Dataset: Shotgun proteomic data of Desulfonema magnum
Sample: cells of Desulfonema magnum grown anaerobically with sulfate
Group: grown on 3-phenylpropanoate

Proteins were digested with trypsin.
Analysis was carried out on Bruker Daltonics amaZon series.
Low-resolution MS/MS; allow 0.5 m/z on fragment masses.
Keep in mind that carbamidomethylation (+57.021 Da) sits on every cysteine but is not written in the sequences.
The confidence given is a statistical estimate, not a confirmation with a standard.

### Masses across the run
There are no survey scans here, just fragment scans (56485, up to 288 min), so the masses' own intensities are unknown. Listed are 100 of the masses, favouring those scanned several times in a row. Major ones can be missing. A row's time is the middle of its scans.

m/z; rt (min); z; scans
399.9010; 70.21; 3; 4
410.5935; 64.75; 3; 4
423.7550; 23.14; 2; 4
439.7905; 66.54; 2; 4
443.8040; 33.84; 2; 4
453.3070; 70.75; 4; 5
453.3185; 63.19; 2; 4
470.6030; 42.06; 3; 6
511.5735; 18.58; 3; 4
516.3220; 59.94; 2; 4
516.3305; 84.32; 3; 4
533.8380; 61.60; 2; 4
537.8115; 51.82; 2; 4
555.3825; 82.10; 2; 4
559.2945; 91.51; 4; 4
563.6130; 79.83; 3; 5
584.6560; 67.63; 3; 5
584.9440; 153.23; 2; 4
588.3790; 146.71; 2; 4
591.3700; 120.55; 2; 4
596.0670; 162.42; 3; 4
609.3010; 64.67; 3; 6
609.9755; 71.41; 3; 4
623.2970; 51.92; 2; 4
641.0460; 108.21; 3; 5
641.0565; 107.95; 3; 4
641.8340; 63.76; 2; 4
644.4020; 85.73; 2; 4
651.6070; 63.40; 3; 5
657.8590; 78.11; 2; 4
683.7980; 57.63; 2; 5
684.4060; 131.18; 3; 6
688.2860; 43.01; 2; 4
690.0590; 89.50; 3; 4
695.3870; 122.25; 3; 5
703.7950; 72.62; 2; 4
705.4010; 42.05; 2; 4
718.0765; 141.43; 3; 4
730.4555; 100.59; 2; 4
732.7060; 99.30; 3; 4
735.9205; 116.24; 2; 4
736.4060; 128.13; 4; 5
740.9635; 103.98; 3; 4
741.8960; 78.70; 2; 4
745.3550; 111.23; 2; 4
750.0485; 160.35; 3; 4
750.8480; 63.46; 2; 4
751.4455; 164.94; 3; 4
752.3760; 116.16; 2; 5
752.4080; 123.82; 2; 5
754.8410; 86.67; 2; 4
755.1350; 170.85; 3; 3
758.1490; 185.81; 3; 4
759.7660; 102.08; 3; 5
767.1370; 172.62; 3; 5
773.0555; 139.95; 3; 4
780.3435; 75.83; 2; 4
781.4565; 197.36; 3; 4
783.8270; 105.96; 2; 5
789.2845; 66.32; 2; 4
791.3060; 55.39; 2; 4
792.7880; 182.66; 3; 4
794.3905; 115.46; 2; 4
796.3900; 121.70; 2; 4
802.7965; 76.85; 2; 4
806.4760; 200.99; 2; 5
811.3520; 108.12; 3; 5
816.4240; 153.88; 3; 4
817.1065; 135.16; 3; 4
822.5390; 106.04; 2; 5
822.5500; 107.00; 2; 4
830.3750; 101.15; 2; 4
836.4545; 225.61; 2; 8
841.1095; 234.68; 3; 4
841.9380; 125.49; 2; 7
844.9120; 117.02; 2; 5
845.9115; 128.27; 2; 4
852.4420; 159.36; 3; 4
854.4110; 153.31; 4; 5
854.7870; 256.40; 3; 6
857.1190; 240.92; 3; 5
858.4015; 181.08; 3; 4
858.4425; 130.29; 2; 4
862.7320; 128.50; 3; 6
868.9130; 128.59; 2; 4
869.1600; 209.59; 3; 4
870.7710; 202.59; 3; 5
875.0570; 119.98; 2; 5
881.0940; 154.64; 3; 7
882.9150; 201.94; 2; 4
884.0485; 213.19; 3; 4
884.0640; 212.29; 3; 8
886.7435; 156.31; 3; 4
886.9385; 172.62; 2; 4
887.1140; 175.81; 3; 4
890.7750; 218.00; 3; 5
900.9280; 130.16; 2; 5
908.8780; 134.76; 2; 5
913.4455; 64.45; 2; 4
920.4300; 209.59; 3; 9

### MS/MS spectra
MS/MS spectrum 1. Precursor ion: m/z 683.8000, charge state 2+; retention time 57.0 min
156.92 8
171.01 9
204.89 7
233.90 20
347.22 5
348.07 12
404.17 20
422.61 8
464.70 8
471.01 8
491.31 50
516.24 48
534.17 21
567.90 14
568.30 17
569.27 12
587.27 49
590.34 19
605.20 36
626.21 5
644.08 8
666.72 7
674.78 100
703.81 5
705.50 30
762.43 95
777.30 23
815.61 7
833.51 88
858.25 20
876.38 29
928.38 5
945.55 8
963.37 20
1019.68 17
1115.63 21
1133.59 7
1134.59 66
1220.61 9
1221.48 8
Matched peaks: 347.22 = y3, 404.17 = y4, 491.31 = y5, 590.34 = y6, 705.50 = y7, 762.43 = y8, 833.51 = y9, 1019.68 = y11, 1134.59 = y12, 567.90 = y12(2+), 348.07 = b3, 534.17 = b5, 605.20 = b6, 777.30 = b8, 876.38 = b9, 963.37 = b10, 1133.59 = b12, 1220.61 = b13, 516.24 = b5-H2O, 587.27 = b6-H2O, 858.25 = b9-H2O, 1115.63 = b12-H2O, 674.78 = parent-H2O(2+), 1221.48 = b13 M+1
Top hit: TMDGEAGDVSGLSK, high, 99%
Source protein: Pterin-binding domain-containing protein (dnm_013350, A0A975BHW6)

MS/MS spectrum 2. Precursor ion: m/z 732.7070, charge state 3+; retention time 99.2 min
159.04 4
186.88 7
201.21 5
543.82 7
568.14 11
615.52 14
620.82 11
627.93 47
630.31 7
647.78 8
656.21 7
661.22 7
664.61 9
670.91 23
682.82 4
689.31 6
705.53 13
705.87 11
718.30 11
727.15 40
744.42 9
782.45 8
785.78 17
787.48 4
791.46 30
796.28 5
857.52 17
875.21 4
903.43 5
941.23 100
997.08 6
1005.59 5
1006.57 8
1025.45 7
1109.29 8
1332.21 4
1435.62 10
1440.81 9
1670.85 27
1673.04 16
Matched peaks: 615.52 = y5, 744.42 = y6, 857.52 = y7, 705.53 = y12(2+), 785.78 = y13(2+), 1670.85 = y14, 941.23 = y16(2+), 1005.59 = y17(2+), 787.48 = b7, 620.82 = b11(2+), 791.46 = b14(2+), 1025.45 = b18(2+), 661.22 = b12-H2O(2+), 782.45 = b14-H2O(2+), 159.04 = a2, 718.30 = b13-H2O(2+) or b13-NH3(2+)
Top hit: GEEPITCRPAEVLEPELEK, high, 99%
Source protein: Pyruvate carboxylase subunit B, PycB-like (dnm_059070, A0A975GQF6)

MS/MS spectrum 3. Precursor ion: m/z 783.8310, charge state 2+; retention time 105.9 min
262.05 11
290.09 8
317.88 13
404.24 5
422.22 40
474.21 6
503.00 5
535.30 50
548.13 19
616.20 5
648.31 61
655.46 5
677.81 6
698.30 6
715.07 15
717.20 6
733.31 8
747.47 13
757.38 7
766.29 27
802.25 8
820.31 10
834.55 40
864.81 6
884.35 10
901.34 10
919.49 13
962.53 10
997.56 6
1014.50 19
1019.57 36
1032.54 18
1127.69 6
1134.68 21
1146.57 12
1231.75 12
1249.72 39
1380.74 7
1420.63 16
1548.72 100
Matched peaks: 262.05 = y2, 422.22 = y3, 535.30 = y4, 648.31 = y5, 747.47 = y6, 834.55 = y7, 962.53 = y8, 1019.57 = y9, 1134.68 = y10, 1249.72 = y11, 1380.74 = y12, 317.88 = b2, 548.13 = b4, 733.31 = b6, 820.31 = b7, 919.49 = b8, 1032.54 = b9, 1420.63 = b12, 404.24 = y3-H2O, 1231.75 = y11-H2O, 802.25 = b7-H2O, 901.34 = b8-H2O, 1014.50 = b9-H2O, 1127.69 = b10-H2O, 290.09 = a2
Top hit: WMDDGQSVLLCDK, high, 99%
Source protein: Adenylylsulfate reductase, subunit alpha (aprA, A0A975BU68)

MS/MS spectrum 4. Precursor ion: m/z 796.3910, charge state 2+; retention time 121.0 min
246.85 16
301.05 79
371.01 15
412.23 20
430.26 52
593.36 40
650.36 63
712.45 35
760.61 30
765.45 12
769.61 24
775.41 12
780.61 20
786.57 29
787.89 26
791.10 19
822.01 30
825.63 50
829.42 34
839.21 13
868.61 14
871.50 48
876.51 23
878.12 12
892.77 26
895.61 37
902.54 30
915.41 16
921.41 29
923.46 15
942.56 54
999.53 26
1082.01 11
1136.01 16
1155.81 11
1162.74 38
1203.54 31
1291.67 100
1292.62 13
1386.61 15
Matched peaks: 301.05 = y3, 430.26 = y4, 593.36 = y5, 650.36 = y6, 921.41 = y9, 871.50 = b8, 942.56 = b9, 999.53 = b10, 1162.74 = b11, 1291.67 = b12, 412.23 = y4-H2O, 775.41 = y8-NH3, 1292.62 = b12 M+1
Top hit: LIMEAIEAAGYEPGK, fairly high, 90%
Source protein: Enolase (eno, A0A975GL54)

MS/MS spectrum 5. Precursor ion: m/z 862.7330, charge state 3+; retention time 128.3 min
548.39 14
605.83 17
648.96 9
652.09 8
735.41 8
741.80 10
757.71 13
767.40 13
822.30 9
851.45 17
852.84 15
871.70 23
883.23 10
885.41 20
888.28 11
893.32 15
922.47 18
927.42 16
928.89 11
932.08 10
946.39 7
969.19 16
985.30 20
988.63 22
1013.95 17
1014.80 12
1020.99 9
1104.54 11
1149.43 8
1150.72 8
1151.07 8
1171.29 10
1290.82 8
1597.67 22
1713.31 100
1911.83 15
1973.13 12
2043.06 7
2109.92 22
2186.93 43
Matched peaks: 1104.54 = y9, 851.45 = y14(2+), 2109.92 = y17, 885.41 = b7, 648.96 = b11(2+), 741.80 = b12(2+), 1597.67 = b13, 1911.83 = b16, 1020.99 = b17(2+), 1171.29 = b19(2+)
Top hit: FMVVHRDPNISWDSVQENWVK, high, 99%
Source protein: DUF4242 (dnm_073450, A0A975BTC4)

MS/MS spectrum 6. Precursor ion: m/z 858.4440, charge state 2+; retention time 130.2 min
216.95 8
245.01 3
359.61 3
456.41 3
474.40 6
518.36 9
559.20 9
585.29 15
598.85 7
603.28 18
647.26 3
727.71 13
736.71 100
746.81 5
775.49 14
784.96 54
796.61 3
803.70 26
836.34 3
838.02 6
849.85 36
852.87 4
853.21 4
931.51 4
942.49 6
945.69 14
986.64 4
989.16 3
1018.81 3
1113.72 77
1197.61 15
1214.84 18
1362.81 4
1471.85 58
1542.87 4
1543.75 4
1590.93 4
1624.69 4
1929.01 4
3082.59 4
Matched peaks: 518.36 = y4, 647.26 = y5, 775.49 = y6, 945.69 = y8, 1113.72 = y10, 1214.84 = y11, 1471.85 = y13, 736.71 = y13(2+), 784.96 = y14(2+), 603.28 = b5, 1197.61 = y11-NH3, 598.85 = y11-H2O(2+), 727.71 = y13-H2O(2+), 585.29 = b5-H2O, 474.40 = a4, 849.85 = parent-H2O(2+)
Top hit: FPPCTPAGIQEMIVR, high, 99%
Source protein: Bifunctional protein FolD (folD, A0A975GM66)

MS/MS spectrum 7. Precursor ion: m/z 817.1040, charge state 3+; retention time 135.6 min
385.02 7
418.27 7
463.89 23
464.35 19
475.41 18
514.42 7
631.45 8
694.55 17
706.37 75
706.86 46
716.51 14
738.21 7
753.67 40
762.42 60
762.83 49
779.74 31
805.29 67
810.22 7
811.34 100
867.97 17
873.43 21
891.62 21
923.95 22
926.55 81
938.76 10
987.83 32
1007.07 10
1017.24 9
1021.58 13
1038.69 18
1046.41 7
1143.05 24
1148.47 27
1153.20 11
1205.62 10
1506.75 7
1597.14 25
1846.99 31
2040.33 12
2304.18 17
Matched peaks: 418.27 = y4, 475.41 = y5, 716.51 = y7, 463.89 = y9(2+), 514.42 = y10(2+), 706.37 = y14(2+), 779.74 = y15(2+), 891.62 = b7, 1038.69 = b8, 762.83 = b13(2+), 1846.99 = b16, 923.95 = b16(2+), 987.83 = b17(2+), 873.43 = b7-H2O, 1021.58 = b8-NH3, 1506.75 = b13-NH3, 753.67 = b13-H2O(2+), 1143.05 = b21-H2O(2+) or y11
Top hit: ELLDKYEFPGDDTPIIQGSALK, high, 99%
Source protein: Elongation factor Tu (tuf, A0A975BGK9)

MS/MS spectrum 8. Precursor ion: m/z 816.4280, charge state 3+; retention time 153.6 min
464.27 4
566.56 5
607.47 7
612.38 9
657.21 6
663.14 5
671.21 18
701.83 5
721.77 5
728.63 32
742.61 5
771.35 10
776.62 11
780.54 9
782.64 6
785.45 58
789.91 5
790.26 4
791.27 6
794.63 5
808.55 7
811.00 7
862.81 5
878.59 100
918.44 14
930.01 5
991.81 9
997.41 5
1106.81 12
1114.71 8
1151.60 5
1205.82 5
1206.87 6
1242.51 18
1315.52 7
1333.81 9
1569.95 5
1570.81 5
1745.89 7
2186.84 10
Matched peaks: 464.27 = y4, 878.59 = y8, 991.81 = y9, 1106.81 = y10, 1205.82 = y11, 1333.81 = y12, 918.44 = b8, 1114.71 = b10, 1242.51 = b11, 671.21 = b12(2+), 728.63 = b13(2+), 1569.95 = b14, 785.45 = b14(2+), 862.81 = b16(2+), 997.41 = b9-H2O, 776.62 = b14-H2O(2+), 1570.81 = b14 M+1
Top hit: KPSCVEGCPVQVDIPGFIGFIK, fairly high, 90%
Source protein: Glutamate synthase (NADPH), homotetrameric (dnm_073720, A0A975BU42)

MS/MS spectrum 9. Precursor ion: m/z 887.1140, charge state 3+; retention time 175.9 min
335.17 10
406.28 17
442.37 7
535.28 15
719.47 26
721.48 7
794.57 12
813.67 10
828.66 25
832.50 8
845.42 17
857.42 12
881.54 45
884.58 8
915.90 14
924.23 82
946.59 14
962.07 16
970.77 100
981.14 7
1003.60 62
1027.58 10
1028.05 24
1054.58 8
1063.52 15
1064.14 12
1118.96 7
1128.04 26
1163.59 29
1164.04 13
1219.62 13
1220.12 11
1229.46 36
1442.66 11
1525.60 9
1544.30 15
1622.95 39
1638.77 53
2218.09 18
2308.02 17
Matched peaks: 335.17 = y3, 406.28 = y4, 535.28 = y5, 719.47 = y7, 832.50 = y8, 946.59 = y9, 1003.60 = y10, 845.42 = y16(2+), 924.23 = y18(2+), 981.14 = y19(2+), 2218.09 = y22, 442.37 = b4, 1442.66 = b14, 857.42 = b17(2+), 1027.58 = b20(2+), 1063.52 = b21(2+), 1128.04 = b22(2+), 794.57 = b8-H2O, 1638.77 = b16-H2O, 962.07 = b19-H2O(2+), 1219.62 = b24-H2O(2+), 970.77 = b19(2+) or b10
Top hit: EIAQVGTISANNDETIGNIIAEAMGK, fairly high, 90%
Source protein: Chaperonin GroEL (groL, A0A975BVW0)

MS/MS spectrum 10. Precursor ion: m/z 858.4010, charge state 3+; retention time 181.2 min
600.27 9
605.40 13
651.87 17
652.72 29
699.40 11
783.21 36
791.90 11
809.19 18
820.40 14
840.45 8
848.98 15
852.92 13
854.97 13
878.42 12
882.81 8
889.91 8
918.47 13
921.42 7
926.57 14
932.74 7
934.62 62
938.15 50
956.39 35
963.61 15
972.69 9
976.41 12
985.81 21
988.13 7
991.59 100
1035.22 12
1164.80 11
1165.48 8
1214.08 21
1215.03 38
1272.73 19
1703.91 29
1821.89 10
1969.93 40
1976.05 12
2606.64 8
Matched peaks: 605.40 = y5, 991.59 = y9, 651.87 = y12(2+), 809.19 = y15(2+), 938.15 = y18(2+), 600.27 = b5, 699.40 = b6, 956.39 = b9, 791.90 = b15(2+), 820.40 = b16(2+), 1164.80 = b22(2+), 1214.08 = b23(2+), 840.45 = b8-NH3, 783.21 = b15-H2O(2+), 934.62 = y8 or b18(2+), 976.41 = b19-H2O(2+) or b19-NH3(2+)
Top hit: DPNICVGTVEGEPTLGDITDMLVK, fairly high, 90%
Source protein: Anaerobic cobalt chelatase (dnm_048060, A0A975BN45)

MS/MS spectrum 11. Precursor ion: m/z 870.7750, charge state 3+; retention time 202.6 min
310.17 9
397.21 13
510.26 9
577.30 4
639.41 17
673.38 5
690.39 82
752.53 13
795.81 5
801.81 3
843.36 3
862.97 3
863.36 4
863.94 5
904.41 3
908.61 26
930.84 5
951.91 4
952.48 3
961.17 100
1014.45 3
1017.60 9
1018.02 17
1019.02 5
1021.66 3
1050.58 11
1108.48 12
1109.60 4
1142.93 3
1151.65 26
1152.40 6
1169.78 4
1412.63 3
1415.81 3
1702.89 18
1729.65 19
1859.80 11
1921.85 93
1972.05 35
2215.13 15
Matched peaks: 310.17 = y2, 397.21 = y3, 510.26 = y4, 639.41 = y5, 752.53 = y6, 908.61 = y8, 1021.66 = y9, 863.36 = y15(2+), 961.17 = y17(2+), 1018.02 = y18(2+), 577.30 = b5, 690.39 = b6, 1702.89 = b15, 1972.05 = b18, 951.91 = y17-H2O(2+), 673.38 = b6-NH3
Top hit: GIDYQIPVDACEDLLGVLELSYK, fairly high, 90%
Source protein: Sulfite reductase, dissimilatory-type, subunit alpha (dsrA, A0A975GRQ8)

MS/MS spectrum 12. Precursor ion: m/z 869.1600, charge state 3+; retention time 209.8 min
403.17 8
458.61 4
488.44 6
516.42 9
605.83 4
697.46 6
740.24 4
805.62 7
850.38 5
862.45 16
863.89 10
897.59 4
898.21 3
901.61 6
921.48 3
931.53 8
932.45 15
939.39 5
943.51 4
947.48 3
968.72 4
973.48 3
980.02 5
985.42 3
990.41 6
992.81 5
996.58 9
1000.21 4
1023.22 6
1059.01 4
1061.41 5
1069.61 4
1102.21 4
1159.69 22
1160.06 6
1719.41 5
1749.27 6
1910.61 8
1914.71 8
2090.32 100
Matched peaks: 1749.27 = y15, 932.45 = y16(2+), 2090.32 = y18, 1102.21 = y19(2+), 1159.69 = y20(2+), 403.17 = b3, 516.42 = b4, 1069.61 = b9, 992.81 = y8-H2O, 488.44 = a4
Top hit: WTDIPEDVLNVLSIWRPSPLVR, fairly high, 90%
Source protein: Tryptophan synthase beta chain (trpB2, A0A975BJW1)

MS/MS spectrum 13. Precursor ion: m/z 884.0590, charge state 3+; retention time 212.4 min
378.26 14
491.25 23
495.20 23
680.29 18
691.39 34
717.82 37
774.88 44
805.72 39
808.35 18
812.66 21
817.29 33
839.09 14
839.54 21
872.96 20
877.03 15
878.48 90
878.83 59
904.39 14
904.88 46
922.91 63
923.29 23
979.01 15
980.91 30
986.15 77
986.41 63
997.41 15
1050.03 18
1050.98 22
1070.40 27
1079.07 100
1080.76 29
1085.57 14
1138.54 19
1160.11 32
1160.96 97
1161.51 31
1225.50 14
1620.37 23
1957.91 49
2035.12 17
Matched peaks: 378.26 = y3, 491.25 = y4, 691.39 = y6, 717.82 = y12(2+), 774.88 = y13(2+), 839.09 = y14(2+), 904.88 = y15(2+), 986.15 = y16(2+), 1050.03 = y17(2+), 1160.11 = y19(2+), 495.20 = b4, 680.29 = b6, 922.91 = b15(2+), 1080.76 = b18(2+), 1085.57 = b9-H2O, 878.48 = parent-H2O(3+)
Top hit: SDEYGQYMELFNHMVDSILACK, high, 99%
Source protein: 6-oxocyclohex-1-ene-1-carbonyl-CoA hydratase (oah, A0A975BRH0)

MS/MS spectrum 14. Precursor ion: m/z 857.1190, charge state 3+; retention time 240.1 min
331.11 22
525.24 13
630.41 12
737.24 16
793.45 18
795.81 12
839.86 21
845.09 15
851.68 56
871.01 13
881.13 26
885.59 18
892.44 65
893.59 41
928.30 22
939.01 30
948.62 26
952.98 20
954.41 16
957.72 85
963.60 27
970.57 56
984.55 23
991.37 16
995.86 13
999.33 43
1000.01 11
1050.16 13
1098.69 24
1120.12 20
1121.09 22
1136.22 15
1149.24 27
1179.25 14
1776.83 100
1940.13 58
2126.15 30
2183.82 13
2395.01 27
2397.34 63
Matched peaks: 331.11 = y3, 630.41 = y6, 793.45 = y7, 892.44 = y8, 963.60 = y9, 957.72 = y18(2+), 1098.69 = b11, 839.86 = b17(2+), 1776.83 = b18, 1940.13 = b19, 970.57 = b19(2+), 2126.15 = b21, 1120.12 = b22(2+), 948.62 = y18-H2O(2+), 525.24 = b6-H2O, 893.59 = y8 M+1
Top hit: EVGEGAIMPTIPAILNAVYDAIGVR, fairly high, 90%
Source protein: 4-hydroxybenzoyl-CoA reductase, alpha subunit (hcrA, A0A975BW57)

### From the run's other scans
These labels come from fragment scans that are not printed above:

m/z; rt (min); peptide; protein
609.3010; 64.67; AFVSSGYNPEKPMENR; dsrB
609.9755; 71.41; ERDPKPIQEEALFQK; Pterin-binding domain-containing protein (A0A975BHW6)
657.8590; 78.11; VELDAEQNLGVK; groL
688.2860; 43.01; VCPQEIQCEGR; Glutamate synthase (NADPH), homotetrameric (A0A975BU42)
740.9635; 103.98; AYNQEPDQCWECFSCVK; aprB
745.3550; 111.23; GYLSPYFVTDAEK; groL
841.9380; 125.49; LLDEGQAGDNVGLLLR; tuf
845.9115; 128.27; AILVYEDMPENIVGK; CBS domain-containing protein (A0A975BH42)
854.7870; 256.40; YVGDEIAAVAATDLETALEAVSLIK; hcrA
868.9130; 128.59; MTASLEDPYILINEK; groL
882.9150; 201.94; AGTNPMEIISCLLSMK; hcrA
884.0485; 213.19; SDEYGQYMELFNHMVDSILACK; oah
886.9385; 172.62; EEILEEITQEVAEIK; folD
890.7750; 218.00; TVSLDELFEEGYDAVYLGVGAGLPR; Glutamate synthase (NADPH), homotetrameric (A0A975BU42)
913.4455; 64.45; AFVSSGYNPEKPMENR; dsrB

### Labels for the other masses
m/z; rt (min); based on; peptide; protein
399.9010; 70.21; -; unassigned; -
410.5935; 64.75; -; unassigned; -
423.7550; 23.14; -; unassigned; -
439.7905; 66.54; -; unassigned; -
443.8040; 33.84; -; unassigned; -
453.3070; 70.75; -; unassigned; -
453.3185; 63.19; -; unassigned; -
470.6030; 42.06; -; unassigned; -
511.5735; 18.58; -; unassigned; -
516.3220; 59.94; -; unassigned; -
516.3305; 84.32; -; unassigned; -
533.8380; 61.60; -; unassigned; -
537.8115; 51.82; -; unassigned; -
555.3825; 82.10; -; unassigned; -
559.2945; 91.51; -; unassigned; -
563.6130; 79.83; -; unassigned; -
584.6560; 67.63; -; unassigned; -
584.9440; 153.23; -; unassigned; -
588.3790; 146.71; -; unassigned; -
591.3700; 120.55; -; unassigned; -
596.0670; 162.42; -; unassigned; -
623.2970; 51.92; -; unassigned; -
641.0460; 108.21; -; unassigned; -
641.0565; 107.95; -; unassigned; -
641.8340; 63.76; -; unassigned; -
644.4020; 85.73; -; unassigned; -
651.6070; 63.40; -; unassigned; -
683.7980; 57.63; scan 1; TMDGEAGDVSGLSK; Pterin-binding domain-containing protein (A0A975BHW6)
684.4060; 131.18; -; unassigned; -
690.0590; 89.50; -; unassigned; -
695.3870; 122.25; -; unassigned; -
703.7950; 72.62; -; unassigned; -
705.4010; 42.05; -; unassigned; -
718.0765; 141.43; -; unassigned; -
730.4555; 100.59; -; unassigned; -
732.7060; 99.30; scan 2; GEEPITCRPAEVLEPELEK; Pyruvate carboxylase subunit B, PycB-like (A0A975GQF6)
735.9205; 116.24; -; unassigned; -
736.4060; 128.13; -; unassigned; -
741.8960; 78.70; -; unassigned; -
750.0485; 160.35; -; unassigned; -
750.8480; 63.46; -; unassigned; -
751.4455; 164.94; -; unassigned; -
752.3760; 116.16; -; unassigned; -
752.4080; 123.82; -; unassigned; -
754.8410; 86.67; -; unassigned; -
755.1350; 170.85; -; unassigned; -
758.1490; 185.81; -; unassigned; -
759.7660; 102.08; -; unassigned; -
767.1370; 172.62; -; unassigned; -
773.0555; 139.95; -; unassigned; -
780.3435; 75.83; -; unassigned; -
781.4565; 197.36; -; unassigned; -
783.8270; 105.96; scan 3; WMDDGQSVLLCDK; aprA
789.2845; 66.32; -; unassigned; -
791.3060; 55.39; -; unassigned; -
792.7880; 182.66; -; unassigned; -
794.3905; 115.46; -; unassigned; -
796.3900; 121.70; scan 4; LIMEAIEAAGYEPGK; eno
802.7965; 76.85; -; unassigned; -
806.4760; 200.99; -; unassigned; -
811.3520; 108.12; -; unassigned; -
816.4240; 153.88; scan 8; KPSCVEGCPVQVDIPGFIGFIK; Glutamate synthase (NADPH), homotetrameric (A0A975BU42)
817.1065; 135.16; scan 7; ELLDKYEFPGDDTPIIQGSALK; tuf
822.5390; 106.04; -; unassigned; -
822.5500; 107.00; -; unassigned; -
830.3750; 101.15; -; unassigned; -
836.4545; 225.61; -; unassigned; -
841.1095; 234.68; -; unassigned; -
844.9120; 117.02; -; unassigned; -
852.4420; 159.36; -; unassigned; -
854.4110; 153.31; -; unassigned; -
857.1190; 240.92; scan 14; EVGEGAIMPTIPAILNAVYDAIGVR; hcrA
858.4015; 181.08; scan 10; DPNICVGTVEGEPTLGDITDMLVK; Anaerobic cobalt chelatase (A0A975BN45)
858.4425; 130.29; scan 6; FPPCTPAGIQEMIVR; folD
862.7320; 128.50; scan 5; FMVVHRDPNISWDSVQENWVK; DUF4242 (A0A975BTC4)
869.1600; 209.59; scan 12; WTDIPEDVLNVLSIWRPSPLVR; trpB2
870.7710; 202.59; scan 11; GIDYQIPVDACEDLLGVLELSYK; dsrA
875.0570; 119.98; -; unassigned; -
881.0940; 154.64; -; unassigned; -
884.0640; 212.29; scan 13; SDEYGQYMELFNHMVDSILACK; oah
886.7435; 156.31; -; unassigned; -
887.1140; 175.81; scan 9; EIAQVGTISANNDETIGNIIAEAMGK; groL
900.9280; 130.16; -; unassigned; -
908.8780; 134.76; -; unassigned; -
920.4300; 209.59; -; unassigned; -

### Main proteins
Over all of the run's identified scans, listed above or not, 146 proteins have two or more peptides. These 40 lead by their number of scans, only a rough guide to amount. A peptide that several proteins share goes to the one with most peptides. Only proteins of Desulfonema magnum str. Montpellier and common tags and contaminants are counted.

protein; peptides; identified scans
Adenylate kinase (adk, A0A975BKU8); 8; 84
Chaperonin GroEL (groL, A0A975BVW0); 19; 53
Adenylylsulfate reductase, subunit alpha (aprA, A0A975BU68); 15; 53
Bifunctional protein FolD (folD, A0A975GM66); 10; 46
ATP synthase subunit alpha (atpA, A0A975BXY0); 15; 35
Adenylylsulfate reductase, subunit beta (aprB, A0A975BTT8); 7; 34
Elongation factor Tu (tuf, A0A975BGK9); 14; 28
Electron transfer flavoprotein (dnm_006980, A0A975BGC6); 10; 28
Oxidoreductase domain-containing protein (dnm_073740, A0A975BTD4); 10; 28
Formate-tetrahydrofolate ligase (fhs, A0A975BTN9); 15; 25
sulfate adenylyltransferase (sat, A0A975BU56); 10; 25
6-oxocyclohex-1-ene-1-carbonyl-CoA hydratase (oah, A0A975BRH0); 6; 25
Bacterial repeat domain-containing protein (dnm_093440, A0A975BXQ6); 11; 24
Double cache domain-containing protein (dnm_090360, A0A975BX67); 4; 24
Glutamate synthase (NADPH), homotetrameric (dnm_073720, A0A975BU42); 8; 22
Sulfite reductase, dissimilatory-type, subunit alpha (dsrA, A0A975GRQ8); 8; 22
Pterin-binding domain-containing protein (dnm_013350, A0A975BHW6); 7; 21
Formylmethanofuran dehydrogenase subunit E domain-containing protein (dnm_057640, A0A975BQA2); 11; 20
Sulfite reductase, dissimilatory-type, subunit beta (dsrB, A0A975GSN7); 8; 20
Cadherin domain-containing protein, DUF4347 (dnm_038860, A0A975BLU0); 10; 19
ATP synthase subunit beta (atpD, A0A975BXK7); 10; 18
DUF5666 domain-containing protein (dnm_004990, A0A975BFF6); 8; 18
4-hydroxybenzoyl-CoA reductase, alpha subunit (hcrA, A0A975BW57); 8; 16
Quinone interacting membrane bound oxidoreductase, subunit B (qmoB, A0A975BTP3); 9; 12
enoyl-CoA hydratase (dnm_055620, A0A975BPW0); 8; 12
Pyruvate carboxylase subunit B, PycB-like (dnm_059070, A0A975GQF6); 5; 12
Carbon monoxide dehydrogenase (cdhA1, A0A975BHE3); 7; 11
Malate dehydrogenase (mdh1, A0A975BMF4); 6; 11
Desulfoferrodoxin (dfx, A0A975BW55); 5; 11
DUF4242 (dnm_073450, A0A975BTC4); 4; 11
Chaperone protein DnaK (dnaK, A0A975BRW0); 7; 10
Acetyl-CoA decarbonylase/synthase complex, subunit delta (cdhD, A0A975BGJ1); 3; 10
Phosphohydrolase (dnm_085580, A0A975BWB5); 2; 10
Anaerobic cobalt chelatase (dnm_048060, A0A975BN45); 4; 9
Beta-ketoacyl-ACP reductase (dnm_055550, A0A975BQT5); 4; 9
4Fe-4S dicluster domain-containing protein (dnm_036620, A0A975GP77); 6; 8
CO-methylating acetyl-CoA synthase (cdhC, A0A975BGZ4); 6; 8
propanoyl-CoA C-acyltransferase (dnm_055560, A0A975BR19); 6; 8
Electron transfer flavoprotein subunit beta (dnm_006990, A0A975BGM3); 5; 8
Rubrerythrin (rbr2, A0A975BWH1); 4; 8